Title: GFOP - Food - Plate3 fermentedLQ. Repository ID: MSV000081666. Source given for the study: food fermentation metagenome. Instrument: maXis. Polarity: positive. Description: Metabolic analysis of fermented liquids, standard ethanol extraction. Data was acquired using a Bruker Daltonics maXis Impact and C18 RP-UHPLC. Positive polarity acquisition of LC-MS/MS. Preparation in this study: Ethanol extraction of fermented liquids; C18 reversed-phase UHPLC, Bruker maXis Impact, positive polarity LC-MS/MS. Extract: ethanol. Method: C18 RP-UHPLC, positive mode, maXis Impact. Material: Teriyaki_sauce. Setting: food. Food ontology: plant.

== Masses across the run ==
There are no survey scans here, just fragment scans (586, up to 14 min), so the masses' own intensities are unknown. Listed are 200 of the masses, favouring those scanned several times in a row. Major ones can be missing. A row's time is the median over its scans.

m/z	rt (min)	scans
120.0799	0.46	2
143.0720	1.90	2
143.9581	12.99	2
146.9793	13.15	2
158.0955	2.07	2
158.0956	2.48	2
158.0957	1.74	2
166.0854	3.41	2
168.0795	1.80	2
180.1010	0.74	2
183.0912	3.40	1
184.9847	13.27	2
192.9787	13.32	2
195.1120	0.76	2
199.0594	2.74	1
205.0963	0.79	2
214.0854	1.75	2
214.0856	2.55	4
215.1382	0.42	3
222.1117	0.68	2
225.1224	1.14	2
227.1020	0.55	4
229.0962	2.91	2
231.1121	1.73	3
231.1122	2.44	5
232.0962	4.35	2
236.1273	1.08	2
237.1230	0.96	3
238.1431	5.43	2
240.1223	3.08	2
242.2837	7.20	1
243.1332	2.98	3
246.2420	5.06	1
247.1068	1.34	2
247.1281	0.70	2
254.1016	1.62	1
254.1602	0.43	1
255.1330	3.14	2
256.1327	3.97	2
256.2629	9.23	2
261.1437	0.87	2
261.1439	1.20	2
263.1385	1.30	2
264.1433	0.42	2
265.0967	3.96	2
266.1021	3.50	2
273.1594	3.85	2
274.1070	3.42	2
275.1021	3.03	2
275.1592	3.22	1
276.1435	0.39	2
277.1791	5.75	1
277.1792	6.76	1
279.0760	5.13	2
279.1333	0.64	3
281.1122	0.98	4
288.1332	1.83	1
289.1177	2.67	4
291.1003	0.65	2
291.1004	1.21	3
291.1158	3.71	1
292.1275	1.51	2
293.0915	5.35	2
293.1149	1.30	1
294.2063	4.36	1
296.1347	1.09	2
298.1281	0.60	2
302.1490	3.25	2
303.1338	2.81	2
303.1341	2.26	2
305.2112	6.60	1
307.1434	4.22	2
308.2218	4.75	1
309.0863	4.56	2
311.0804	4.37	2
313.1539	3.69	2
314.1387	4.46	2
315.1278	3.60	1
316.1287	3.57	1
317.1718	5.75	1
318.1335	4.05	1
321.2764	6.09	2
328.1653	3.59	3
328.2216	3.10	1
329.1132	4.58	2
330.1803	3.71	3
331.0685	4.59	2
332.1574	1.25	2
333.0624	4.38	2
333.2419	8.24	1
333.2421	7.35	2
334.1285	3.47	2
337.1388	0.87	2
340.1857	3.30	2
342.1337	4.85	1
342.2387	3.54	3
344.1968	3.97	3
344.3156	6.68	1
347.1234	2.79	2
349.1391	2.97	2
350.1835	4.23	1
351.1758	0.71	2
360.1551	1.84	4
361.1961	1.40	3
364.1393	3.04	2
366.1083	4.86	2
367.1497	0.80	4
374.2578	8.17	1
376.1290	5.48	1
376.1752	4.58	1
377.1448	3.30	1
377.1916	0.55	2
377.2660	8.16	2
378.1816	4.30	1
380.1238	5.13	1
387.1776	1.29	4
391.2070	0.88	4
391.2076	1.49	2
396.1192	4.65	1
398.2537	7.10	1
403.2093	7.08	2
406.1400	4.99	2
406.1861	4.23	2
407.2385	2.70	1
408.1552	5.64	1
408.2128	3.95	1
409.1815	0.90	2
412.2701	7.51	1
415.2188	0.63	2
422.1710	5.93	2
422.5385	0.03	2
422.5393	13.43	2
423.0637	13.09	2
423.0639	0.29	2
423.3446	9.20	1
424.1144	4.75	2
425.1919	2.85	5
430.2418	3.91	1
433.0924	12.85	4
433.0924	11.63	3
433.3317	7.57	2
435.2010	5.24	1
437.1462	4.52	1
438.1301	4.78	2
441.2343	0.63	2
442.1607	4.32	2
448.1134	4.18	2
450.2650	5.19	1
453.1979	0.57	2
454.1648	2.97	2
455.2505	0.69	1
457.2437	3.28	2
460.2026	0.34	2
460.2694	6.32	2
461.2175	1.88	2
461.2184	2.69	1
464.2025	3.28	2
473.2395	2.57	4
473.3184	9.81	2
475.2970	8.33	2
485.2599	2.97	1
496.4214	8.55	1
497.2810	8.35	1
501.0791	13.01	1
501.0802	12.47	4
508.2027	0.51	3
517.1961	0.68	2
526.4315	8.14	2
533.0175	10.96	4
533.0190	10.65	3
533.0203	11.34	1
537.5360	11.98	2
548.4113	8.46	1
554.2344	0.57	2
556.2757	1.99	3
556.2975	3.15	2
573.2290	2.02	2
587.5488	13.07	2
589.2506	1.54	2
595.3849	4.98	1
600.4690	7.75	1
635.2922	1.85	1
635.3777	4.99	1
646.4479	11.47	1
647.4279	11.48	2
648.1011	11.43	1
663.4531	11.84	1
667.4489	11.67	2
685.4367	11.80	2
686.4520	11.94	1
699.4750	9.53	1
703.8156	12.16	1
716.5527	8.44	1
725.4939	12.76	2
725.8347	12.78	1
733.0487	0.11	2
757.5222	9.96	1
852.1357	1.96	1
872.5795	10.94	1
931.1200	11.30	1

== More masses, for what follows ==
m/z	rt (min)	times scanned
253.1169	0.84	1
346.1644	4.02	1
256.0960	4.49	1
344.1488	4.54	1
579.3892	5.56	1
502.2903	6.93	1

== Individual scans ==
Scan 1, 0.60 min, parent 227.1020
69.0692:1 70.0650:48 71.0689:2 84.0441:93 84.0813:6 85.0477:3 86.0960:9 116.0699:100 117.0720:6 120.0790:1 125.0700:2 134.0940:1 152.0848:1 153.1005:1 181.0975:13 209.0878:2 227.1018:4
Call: [M+H]+ of PyroGlu-Pro (C10H14N2O4); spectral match. O=C1CCC(C(=O)N2CCCC2C(=O)O)N1

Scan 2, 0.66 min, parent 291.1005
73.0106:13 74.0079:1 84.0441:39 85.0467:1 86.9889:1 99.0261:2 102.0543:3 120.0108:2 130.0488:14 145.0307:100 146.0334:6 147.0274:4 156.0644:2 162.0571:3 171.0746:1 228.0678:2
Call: C11H18N2O5S, seen as [M+H]+. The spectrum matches Glutamyl-S-allylcysteine, C=CCSCC(NC(=O)CCC(N)C(=O)O)C(=O)O (MSI level 2). Regioisomers cannot be ruled out by MS2.

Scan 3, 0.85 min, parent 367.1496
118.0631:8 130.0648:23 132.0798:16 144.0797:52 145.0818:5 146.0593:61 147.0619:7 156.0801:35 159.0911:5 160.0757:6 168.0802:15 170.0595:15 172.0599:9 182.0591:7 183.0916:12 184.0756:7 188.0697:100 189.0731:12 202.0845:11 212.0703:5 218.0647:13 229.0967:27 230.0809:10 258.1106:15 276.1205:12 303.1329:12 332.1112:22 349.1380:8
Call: Level 2: 1-beta-D-Glucopyranosyl-L-tryptophan | C17H22N2O7 | [M+H]+ | NC(Cc1cn(C2OC(CO)C(O)C(O)C2O)c2ccccc12)C(=O)O A positional isomer or stereoisomer could give the same spectrum.

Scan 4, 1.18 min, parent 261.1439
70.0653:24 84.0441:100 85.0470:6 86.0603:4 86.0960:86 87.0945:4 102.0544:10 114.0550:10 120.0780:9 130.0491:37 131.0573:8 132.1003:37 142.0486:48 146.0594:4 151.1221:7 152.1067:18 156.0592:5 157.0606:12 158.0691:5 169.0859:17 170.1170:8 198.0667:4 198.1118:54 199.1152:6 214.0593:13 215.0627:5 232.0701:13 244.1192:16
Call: Formula C11H20N2O5, ion [M+H]+. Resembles gamma-Glutamylleucine (CC(C)CC(NC(=O)CCC(N)C(=O)O)C(=O)O) but not peak for peak; possibly an isomer.

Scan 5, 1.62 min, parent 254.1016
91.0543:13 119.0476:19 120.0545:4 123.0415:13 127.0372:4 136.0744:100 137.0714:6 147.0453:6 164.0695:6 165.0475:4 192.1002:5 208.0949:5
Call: Tentatively N-Lactoyl-tyrosine (N-Lac-Tyr), CC(O)C(=O)NC(Cc1ccc(O)cc1)C(=O)O (C12H15NO5, [M+H]+). (p = 0.66).
Possible structures for C12H15NO5 [M+H]+ (probability): 0.66 N-Lactoyl-tyrosine (N-Lac-Tyr), CC(O)C(=O)NC(Cc1ccc(O)cc1)C(=O)O | 0.34 other

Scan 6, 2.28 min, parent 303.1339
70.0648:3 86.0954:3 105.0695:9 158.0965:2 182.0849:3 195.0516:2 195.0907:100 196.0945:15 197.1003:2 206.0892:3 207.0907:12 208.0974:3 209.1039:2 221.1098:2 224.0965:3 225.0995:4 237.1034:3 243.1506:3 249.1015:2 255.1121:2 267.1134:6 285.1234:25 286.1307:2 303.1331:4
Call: Neutral losses: H2O to 285.1234. Peaks explained: 207.0907 C14H11N2+, 195.0907 C13H11N2+, 105.0695 C8H9+. Tentatively Aspergillspin B, OCC(O)C(O)CC(O)c1nccc2c1[nH]c1ccccc12 (C16H18N2O4, [M+H]+). (p = 0.62).
Possible structures for C16H18N2O4 [M+H]+ (probability): 0.62 Aspergillspin B, OCC(O)C(O)CC(O)c1nccc2c1[nH]c1ccccc12 | 0.38 other

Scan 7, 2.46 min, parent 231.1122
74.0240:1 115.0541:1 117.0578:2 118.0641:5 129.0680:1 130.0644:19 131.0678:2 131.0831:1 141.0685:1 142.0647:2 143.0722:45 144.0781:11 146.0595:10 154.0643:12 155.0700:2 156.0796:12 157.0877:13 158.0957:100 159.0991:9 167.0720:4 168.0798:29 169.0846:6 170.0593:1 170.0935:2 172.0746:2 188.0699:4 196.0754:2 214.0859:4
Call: Tetrahydroharman-3-carboxylic acid, C13H14N2O2, [M+H]+, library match (level 2). SMILES CC1NC(C(=O)O)Cc2c1[nH]c1ccccc21 No standard was run, so an isomer is possible.

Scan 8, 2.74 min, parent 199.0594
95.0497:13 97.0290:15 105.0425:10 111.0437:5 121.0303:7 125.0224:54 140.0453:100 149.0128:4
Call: Tentatively Syringic acid, COc1cc(C(=O)O)cc(OC)c1O (C9H10O5, [M+H]+). The call may need more than this one scan. (p = 0.51).
Possible structures for C9H10O5 [M+H]+ (probability): 0.51 Syringic acid, COc1cc(C(=O)O)cc(OC)c1O | 0.49 other

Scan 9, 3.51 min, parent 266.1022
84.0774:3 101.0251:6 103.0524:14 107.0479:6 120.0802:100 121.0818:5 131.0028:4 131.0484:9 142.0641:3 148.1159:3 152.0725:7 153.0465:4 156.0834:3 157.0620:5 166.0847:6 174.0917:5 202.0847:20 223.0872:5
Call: Neutral losses: CH2O2 + H2O to 202.0847. Assigned ions: 202.0847 C12H12NO2+, 166.0847 C9H12NO2+, 131.0484 C9H7O+, 120.0802 C8H10N+, 107.0479 C7H7O+. Tentatively N-succinyl-phenylalanine, O=C(O)CCC(=O)NC(Cc1ccccc1)C(=O)O (C13H15NO5, [M+H]+). (p = 0.69).
Possible structures for C13H15NO5 [M+H]+ (probability): 0.69 N-succinyl-phenylalanine, O=C(O)CCC(=O)NC(Cc1ccccc1)C(=O)O | 0.31 other

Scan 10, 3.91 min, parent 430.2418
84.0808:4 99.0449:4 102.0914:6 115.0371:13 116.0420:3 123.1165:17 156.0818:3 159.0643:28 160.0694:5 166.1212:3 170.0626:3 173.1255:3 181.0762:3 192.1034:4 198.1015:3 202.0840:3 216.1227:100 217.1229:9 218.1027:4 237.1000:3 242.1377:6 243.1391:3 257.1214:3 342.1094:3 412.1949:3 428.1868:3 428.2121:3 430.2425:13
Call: [M+H]+ of C21H35NO8, probably COC(=O)CCC(=O)OCCN1C(C)(C)CC(OC(=O)CCC(=O)OC)CC1(C)C. (p = 0.75).
Possible structures for C21H35NO8 [M+H]+ (probability): 0.75 COC(=O)CCC(=O)OCCN1C(C)(C)CC(OC(=O)CCC(=O)OC)CC1(C)C | 0.25 other

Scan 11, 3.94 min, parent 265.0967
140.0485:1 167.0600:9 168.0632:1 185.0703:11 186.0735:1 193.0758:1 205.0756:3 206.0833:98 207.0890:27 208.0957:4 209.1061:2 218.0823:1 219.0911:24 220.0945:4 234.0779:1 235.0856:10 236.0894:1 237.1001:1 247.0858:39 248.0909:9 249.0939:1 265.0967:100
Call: Neutral losses: H2O to 247.0858, CH2O2 to 219.0911. Fragments: 247.0858 C16H11N2O+, 219.0911 C15H11N2+, 185.0703 C11H9N2O+. [M+H]+ of C16H12N2O2, probably Perlolyrine, OCc1ccc(-c2nccc3c2[nH]c2ccccc23)o1. (p = 0.74).
Possible structures for C16H12N2O2 [M+H]+ (probability): 0.74 Perlolyrine, OCc1ccc(-c2nccc3c2[nH]c2ccccc23)o1 | 0.26 other

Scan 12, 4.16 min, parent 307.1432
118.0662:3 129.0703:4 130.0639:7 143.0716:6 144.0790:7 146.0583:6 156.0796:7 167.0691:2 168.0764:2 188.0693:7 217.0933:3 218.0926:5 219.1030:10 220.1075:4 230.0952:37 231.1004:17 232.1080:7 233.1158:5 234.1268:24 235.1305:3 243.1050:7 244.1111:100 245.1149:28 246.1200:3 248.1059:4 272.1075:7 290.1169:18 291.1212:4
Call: Neutral losses: NH3 to 290.1169. Tentatively O=C(O)C1Cc2c([nH]c3ccccc23)C(Cc2ccccc2)N1 (C19H18N2O2, [M+H]+). (p = 0.68).
Possible structures for C19H18N2O2 [M+H]+ (probability): 0.68 O=C(O)C1Cc2c([nH]c3ccccc23)C(Cc2ccccc2)N1 | 0.32 other

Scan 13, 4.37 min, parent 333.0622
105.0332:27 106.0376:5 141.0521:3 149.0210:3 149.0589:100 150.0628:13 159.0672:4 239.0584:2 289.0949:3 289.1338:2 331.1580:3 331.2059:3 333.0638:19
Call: [M+Na]+ of C12H14N4O4S, probably Sulfadimethoxine, COc1cc(NS(=O)(=O)c2ccc(N)cc2)nc(OC)n1. This ion alone may not settle the call. (p = 0.74)

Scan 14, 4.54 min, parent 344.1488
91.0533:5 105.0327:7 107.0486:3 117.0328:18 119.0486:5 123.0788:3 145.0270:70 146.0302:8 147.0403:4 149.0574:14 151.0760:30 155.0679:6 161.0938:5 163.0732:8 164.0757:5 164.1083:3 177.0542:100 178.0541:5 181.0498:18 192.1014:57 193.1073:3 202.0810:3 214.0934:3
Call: [M+H]+ of C19H21NO5, probably n-feruloyl-3-methoxytyramine, COc1cc(C=CC(=O)NCCc2ccc(O)c(OC)c2)ccc1O. (p = 0.88).
Possible structures for C19H21NO5 [M+H]+ (probability): 0.88 n-feruloyl-3-methoxytyramine, COc1cc(C=CC(=O)NCCc2ccc(O)c(OC)c2)ccc1O | 0.12 other

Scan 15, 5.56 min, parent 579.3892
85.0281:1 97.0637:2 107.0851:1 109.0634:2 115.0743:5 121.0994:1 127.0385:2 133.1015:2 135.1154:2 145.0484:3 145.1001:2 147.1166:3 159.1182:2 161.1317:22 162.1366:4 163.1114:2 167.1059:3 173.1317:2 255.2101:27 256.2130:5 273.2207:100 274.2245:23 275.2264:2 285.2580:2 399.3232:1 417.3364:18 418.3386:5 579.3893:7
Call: Neutral losses: C6H10O5 to 417.3364. Likely Timosaponin a1, CC1CCC2(OC1)OC1CC3C4CCC5CC(OC6OC(CO)C(O)C(O)C6O)CCC5(C)C4CCC3(C)C1C2C or a close isomer (C33H54O8, [M+H]+). (p = 0.72).
Possible structures (probability): 0.20 Timosaponin a1, CC1CCC2(OC1)OC1CC3C4CCC5CC(OC6OC(CO)C(O)C(O)C6O)CCC5(C)C4CCC3(C)C1C2C as [M+H]+ | 0.07 Asparagoside B, CC(CCC1(O)OC2CC3C4CCC5CC(O)CCC5(C)C4CCC3(C)C2C1C)COC1OC(CO)C(O)C(O)C1O as [M+H-H2O]+ | 0.73 other

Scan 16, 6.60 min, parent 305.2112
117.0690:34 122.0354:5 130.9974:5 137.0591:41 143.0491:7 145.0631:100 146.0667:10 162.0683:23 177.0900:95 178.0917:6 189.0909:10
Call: [M+H-H2O]+ of C19H30O4, probably 8-Gingerol, CCCCCCCC(O)CC(=O)CCc1ccc(O)c(OC)c1. (p = 0.73).
Possible structures for C19H30O4 [M+H-H2O]+ (probability): 0.73 8-Gingerol, CCCCCCCC(O)CC(=O)CCc1ccc(O)c(OC)c1 | 0.27 other

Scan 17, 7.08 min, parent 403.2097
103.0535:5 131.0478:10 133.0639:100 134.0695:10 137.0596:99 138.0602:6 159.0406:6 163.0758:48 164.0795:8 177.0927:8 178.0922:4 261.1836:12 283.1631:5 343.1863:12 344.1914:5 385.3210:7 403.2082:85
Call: Assigned product ions: 137.0596 C8H9O2+, 133.0639 C9H9O+. Likely Diacetoxy-6-gingerdiol, CCCCCC(CC(CCc1ccc(O)c(OC)c1)OC(C)=O)OC(C)=O or a close isomer (C21H32O6, [M+Na]+). (p = 0.74)

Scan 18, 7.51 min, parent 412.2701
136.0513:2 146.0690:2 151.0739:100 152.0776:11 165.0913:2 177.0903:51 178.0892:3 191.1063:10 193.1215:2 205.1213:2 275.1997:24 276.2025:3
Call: Fragment formulas: 275.1997 C18H27O2+, 177.0903 C11H13O2+, 151.0739 C9H11O2+. Likely CCCCCC(CC(CCc1ccc(OC)c(OC)c1)OC(C)=O)OC(C)=O or a close isomer (C22H34O6, [M+NH4]+). (p = 0.76)

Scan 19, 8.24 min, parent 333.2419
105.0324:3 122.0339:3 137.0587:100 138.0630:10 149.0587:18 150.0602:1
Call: Fragments: 149.0587 C9H9O2+, 137.0587 C8H9O2+. [M+H]+ of C21H32O3; a weak lead is 10-Shogaol, CCCCCCCCCC=CC(=O)CCc1ccc(O)c(OC)c1 or something close to it. (p = 0.53).
Possible structures for C21H32O3 [M+H]+ (probability): 0.22 10-Shogaol, CCCCCCCCCC=CC(=O)CCc1ccc(O)c(OC)c1 | 0.12 1-(4-hydroxy-3-methoxyphenyl)tetradec-3-en-5-one, CCCCCCCCCC(=O)C=CCCc1ccc(O)c(OC)c1 | 0.66 other

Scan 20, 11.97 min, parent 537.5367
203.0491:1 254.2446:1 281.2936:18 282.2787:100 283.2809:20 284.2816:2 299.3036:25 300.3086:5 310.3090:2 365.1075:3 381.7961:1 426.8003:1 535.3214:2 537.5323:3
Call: Assigned product ions: 299.3036 C18H39N2O+, 282.2787 C18H36NO+, 281.2936 C18H37N2+. [M+H]+ of C34H68N2O2; a weak lead is N-[2-(hexadecanoylamino)ethyl]hexadecanamide, CCCCCCCCCCCCCCCC(=O)NCCNC(=O)CCCCCCCCCCCCCCC or something close to it. (p = 0.68) Class: Fatty Acyls.

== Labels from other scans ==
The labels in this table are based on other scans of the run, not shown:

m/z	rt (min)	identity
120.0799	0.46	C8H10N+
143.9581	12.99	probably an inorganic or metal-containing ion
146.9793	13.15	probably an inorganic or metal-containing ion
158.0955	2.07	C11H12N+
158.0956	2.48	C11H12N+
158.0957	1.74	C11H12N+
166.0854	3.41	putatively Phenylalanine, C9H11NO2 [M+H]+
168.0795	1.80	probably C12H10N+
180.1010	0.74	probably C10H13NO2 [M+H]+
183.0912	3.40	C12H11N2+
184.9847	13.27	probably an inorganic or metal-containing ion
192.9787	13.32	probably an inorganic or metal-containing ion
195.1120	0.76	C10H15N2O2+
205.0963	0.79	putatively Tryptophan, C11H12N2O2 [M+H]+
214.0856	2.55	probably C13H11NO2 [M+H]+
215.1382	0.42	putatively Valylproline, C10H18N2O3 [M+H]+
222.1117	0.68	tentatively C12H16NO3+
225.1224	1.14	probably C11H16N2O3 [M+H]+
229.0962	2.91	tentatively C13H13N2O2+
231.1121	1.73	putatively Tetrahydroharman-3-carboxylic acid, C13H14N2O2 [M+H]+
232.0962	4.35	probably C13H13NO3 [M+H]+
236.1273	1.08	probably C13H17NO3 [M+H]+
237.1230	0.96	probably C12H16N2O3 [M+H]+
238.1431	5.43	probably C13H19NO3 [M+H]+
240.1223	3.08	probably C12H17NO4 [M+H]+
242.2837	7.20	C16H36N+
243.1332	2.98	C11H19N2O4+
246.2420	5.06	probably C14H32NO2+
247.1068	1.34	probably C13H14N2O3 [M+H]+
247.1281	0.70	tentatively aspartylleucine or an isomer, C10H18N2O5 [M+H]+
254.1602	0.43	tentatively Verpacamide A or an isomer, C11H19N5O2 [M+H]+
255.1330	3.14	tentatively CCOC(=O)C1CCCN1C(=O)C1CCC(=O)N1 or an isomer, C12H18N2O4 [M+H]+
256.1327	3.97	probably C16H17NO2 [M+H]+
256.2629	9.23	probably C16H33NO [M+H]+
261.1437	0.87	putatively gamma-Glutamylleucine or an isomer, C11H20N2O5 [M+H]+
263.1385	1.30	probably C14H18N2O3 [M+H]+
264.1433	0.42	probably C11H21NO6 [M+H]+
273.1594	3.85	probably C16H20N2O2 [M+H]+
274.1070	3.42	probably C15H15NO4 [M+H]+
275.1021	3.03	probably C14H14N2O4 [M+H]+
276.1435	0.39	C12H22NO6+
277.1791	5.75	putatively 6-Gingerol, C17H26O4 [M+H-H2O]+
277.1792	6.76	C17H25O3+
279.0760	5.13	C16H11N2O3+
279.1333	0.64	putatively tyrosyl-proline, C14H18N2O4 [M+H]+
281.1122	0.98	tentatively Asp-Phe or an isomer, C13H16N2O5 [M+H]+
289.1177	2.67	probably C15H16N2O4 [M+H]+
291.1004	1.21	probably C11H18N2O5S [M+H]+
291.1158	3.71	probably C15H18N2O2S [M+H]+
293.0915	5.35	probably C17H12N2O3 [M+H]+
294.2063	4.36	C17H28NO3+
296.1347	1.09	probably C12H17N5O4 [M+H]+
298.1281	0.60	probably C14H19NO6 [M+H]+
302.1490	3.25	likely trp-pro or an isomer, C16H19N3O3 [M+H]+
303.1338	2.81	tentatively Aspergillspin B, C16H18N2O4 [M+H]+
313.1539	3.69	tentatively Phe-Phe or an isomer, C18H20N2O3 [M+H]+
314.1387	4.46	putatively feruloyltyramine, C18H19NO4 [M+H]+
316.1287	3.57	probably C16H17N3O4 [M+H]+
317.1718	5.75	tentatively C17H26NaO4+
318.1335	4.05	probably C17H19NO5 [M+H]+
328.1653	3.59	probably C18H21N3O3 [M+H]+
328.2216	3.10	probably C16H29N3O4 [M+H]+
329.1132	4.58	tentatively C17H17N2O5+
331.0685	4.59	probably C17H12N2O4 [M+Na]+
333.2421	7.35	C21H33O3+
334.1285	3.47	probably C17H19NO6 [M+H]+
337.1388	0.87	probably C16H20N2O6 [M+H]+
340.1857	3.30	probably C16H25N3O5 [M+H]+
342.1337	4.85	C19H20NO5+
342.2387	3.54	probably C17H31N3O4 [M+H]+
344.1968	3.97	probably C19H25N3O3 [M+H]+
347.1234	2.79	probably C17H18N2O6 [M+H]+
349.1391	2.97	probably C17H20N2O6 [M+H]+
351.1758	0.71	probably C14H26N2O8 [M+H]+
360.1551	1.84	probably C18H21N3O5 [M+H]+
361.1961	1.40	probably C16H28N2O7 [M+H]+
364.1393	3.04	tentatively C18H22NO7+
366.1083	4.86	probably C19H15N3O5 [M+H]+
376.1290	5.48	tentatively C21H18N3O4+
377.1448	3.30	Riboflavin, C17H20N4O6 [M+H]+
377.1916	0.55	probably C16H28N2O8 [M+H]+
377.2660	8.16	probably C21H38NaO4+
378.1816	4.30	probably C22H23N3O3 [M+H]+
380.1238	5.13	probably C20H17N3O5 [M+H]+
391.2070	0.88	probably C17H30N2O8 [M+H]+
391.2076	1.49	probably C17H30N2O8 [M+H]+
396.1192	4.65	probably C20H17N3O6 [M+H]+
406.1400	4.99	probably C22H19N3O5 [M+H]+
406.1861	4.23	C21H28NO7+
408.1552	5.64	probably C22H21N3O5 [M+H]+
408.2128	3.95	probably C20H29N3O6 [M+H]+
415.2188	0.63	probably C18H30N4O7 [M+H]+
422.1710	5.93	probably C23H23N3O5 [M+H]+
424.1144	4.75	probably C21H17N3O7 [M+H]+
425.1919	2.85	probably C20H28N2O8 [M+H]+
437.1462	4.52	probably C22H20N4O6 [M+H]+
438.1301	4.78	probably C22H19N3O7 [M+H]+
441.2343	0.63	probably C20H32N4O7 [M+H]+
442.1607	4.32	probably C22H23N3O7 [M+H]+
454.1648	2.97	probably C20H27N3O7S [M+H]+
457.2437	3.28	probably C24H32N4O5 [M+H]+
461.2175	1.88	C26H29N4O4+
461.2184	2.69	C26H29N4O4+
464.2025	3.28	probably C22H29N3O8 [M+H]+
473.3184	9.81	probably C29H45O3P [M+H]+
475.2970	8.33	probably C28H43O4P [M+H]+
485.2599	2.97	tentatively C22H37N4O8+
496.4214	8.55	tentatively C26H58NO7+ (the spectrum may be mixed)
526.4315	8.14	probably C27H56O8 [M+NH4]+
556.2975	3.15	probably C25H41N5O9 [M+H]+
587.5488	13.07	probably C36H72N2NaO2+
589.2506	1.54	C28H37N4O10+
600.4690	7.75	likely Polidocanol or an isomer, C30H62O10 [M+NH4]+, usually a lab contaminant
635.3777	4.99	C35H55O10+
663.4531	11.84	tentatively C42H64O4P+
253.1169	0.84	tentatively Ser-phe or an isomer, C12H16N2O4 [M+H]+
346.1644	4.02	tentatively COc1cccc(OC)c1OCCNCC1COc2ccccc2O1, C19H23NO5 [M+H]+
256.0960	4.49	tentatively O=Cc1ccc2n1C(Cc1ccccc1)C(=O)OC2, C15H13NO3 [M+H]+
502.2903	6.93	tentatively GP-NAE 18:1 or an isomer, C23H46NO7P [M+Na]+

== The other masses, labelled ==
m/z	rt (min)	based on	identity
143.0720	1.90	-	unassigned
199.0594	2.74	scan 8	tentatively Syringic acid, C9H10O5 [M+H]+
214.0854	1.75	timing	probably [M+H-NH3]+ of the molecule that gives 231.1121 (putatively Tetrahydroharman-3-carboxylic acid)
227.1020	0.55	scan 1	putatively PyroGlu-Pro, C10H14N2O4 [M+H]+
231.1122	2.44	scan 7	putatively Tetrahydroharman-3-carboxylic acid, C13H14N2O2 [M+H]+
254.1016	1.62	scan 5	tentatively N-Lactoyl-tyrosine (N-Lac-Tyr), C12H15NO5 [M+H]+
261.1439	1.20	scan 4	tentatively gamma-Glutamylleucine or an isomer, C11H20N2O5 [M+H]+
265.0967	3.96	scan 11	likely Perlolyrine, C16H12N2O2 [M+H]+
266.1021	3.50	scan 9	tentatively N-succinyl-phenylalanine, C13H15NO5 [M+H]+
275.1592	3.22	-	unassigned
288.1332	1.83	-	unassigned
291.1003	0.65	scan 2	putatively Glutamyl-S-allylcysteine, C11H18N2O5S [M+H]+
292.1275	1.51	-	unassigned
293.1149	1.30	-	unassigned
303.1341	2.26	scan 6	tentatively Aspergillspin B, C16H18N2O4 [M+H]+
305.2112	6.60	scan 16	likely 8-Gingerol, C19H30O4 [M+H-H2O]+
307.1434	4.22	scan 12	tentatively O=C(O)C1Cc2c([nH]c3ccccc23)C(Cc2ccccc2)N1, C19H18N2O2 [M+H]+
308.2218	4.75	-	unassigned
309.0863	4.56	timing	probably [M+H]+ of the molecule that gives 331.0685 (C17H12N2O4)
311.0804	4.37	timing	probably [M+H]+ of the molecule that gives 333.0624 (likely Sulfadimethoxine), often an added standard
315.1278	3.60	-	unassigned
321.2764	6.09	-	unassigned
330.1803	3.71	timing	probably [M+NH4]+ of the molecule that gives 313.1539 (tentatively Phe-Phe or an isomer)
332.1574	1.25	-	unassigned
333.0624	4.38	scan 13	likely Sulfadimethoxine, C12H14N4O4S [M+Na]+, often an added standard
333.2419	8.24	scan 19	tentatively 10-Shogaol or an isomer, C21H32O3 [M+H]+
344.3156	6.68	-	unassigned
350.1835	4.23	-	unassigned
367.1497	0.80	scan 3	putatively 1-beta-D-Glucopyranosyl-L-tryptophan, C17H22N2O7 [M+H]+
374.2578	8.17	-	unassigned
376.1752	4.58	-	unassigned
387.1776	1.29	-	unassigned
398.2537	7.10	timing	probably [M+NH4]+ of the molecule that gives 403.2093 (likely Diacetoxy-6-gingerdiol or an isomer)
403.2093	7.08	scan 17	likely Diacetoxy-6-gingerdiol or an isomer, C21H32O6 [M+Na]+
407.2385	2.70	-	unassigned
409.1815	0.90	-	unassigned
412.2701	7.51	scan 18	likely CCCCCC(CC(CCc1ccc(OC)c(OC)c1)OC(C)=O)OC(C)=O or an isomer, C22H34O6 [M+NH4]+
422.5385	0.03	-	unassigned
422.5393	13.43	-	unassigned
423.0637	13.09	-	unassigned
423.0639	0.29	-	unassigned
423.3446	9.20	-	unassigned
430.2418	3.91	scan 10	likely COC(=O)CCC(=O)OCCN1C(C)(C)CC(OC(=O)CCC(=O)OC)CC1(C)C, C21H35NO8 [M+H]+, usually a lab contaminant
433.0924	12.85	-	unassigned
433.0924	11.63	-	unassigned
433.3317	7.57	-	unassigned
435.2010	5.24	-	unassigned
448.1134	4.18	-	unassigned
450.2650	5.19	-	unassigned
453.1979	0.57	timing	probably [2M+H]+ of the molecule that gives 227.1020 (putatively PyroGlu-Pro)
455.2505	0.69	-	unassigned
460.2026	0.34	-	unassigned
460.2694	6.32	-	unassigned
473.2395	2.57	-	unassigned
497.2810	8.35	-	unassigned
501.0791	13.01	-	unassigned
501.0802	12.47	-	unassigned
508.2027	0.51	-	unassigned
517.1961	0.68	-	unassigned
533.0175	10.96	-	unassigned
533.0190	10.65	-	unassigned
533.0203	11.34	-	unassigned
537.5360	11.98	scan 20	tentatively N-[2-(hexadecanoylamino)ethyl]hexadecanamide or an isomer, C34H68N2O2 [M+H]+, usually a lab contaminant
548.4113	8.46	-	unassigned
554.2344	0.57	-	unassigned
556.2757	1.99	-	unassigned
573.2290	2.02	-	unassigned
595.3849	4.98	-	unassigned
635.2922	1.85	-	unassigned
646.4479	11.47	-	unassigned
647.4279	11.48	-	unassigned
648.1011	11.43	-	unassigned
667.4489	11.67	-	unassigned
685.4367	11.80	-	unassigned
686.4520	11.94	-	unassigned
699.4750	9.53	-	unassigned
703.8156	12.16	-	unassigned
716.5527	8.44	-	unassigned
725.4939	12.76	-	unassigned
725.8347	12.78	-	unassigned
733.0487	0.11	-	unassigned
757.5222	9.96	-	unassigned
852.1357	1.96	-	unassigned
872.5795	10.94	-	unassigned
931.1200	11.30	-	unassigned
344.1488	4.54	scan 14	likely n-feruloyl-3-methoxytyramine, C19H21NO5 [M+H]+
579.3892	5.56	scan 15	likely Timosaponin a1 or an isomer, C33H54O8 [M+H]+

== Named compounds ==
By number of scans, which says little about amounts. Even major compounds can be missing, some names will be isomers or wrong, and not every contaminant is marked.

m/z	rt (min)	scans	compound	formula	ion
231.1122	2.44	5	putatively Tetrahydroharman-3-carboxylic acid	C13H14N2O2	[M+H]+
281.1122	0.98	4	tentatively Asp-Phe or an isomer	C13H16N2O5	[M+H]+
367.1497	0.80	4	putatively 1-beta-D-Glucopyranosyl-L-tryptophan	C17H22N2O7	[M+H]+
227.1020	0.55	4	putatively PyroGlu-Pro	C10H14N2O4	[M+H]+
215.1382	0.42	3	putatively Valylproline	C10H18N2O3	[M+H]+
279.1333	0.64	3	putatively tyrosyl-proline	C14H18N2O4	[M+H]+
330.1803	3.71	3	tentatively Phe-Phe or an isomer	C18H20N2O3	probably [M+NH4]+
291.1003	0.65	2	putatively Glutamyl-S-allylcysteine	C11H18N2O5S	[M+H]+
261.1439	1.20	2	tentatively gamma-Glutamylleucine or an isomer	C11H20N2O5	[M+H]+
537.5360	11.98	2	tentatively N-[2-(hexadecanoylamino)ethyl]hexadecanamide or an isomer, usually a lab contaminant	C34H68N2O2	[M+H]+
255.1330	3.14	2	tentatively CCOC(=O)C1CCCN1C(=O)C1CCC(=O)N1 or an isomer	C12H18N2O4	[M+H]+
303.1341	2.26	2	tentatively Aspergillspin B	C16H18N2O4	[M+H]+
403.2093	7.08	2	likely Diacetoxy-6-gingerdiol or an isomer	C21H32O6	[M+Na]+
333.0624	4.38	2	likely Sulfadimethoxine, often an added standard	C12H14N4O4S	[M+Na]+
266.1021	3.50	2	tentatively N-succinyl-phenylalanine	C13H15NO5	[M+H]+
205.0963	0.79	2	putatively Tryptophan	C11H12N2O2	[M+H]+
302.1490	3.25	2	likely trp-pro or an isomer	C16H19N3O3	[M+H]+
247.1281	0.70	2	tentatively aspartylleucine or an isomer	C10H18N2O5	[M+H]+
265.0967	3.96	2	likely Perlolyrine	C16H12N2O2	[M+H]+
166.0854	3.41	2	putatively Phenylalanine	C9H11NO2	[M+H]+
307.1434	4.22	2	tentatively O=C(O)C1Cc2c([nH]c3ccccc23)C(Cc2ccccc2)N1	C19H18N2O2	[M+H]+
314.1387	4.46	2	putatively feruloyltyramine	C18H19NO4	[M+H]+
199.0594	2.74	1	tentatively Syringic acid	C9H10O5	[M+H]+
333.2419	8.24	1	tentatively 10-Shogaol or an isomer	C21H32O3	[M+H]+
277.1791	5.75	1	putatively 6-Gingerol	C17H26O4	[M+H-H2O]+
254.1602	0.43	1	tentatively Verpacamide A or an isomer	C11H19N5O2	[M+H]+
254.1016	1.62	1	tentatively N-Lactoyl-tyrosine (N-Lac-Tyr)	C12H15NO5	[M+H]+
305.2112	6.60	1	likely 8-Gingerol	C19H30O4	[M+H-H2O]+
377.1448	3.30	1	Riboflavin	C17H20N4O6	[M+H]+
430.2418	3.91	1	likely COC(=O)CCC(=O)OCCN1C(C)(C)CC(OC(=O)CCC(=O)OC)CC1(C)C, usually a lab contaminant	C21H35NO8	[M+H]+
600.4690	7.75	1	likely Polidocanol or an isomer, usually a lab contaminant	C30H62O10	[M+NH4]+
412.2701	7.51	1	likely CCCCCC(CC(CCc1ccc(OC)c(OC)c1)OC(C)=O)OC(C)=O or an isomer	C22H34O6	[M+NH4]+
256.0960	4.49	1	tentatively O=Cc1ccc2n1C(Cc1ccccc1)C(=O)OC2	C15H13NO3	[M+H]+
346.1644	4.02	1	tentatively COc1cccc(OC)c1OCCNCC1COc2ccccc2O1	C19H23NO5	[M+H]+
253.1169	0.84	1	tentatively Ser-phe or an isomer	C12H16N2O4	[M+H]+
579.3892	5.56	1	likely Timosaponin a1 or an isomer	C33H54O8	[M+H]+
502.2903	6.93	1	tentatively GP-NAE 18:1 or an isomer	C23H46NO7P	[M+Na]+
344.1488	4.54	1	likely n-feruloyl-3-methoxytyramine	C19H21NO5	[M+H]+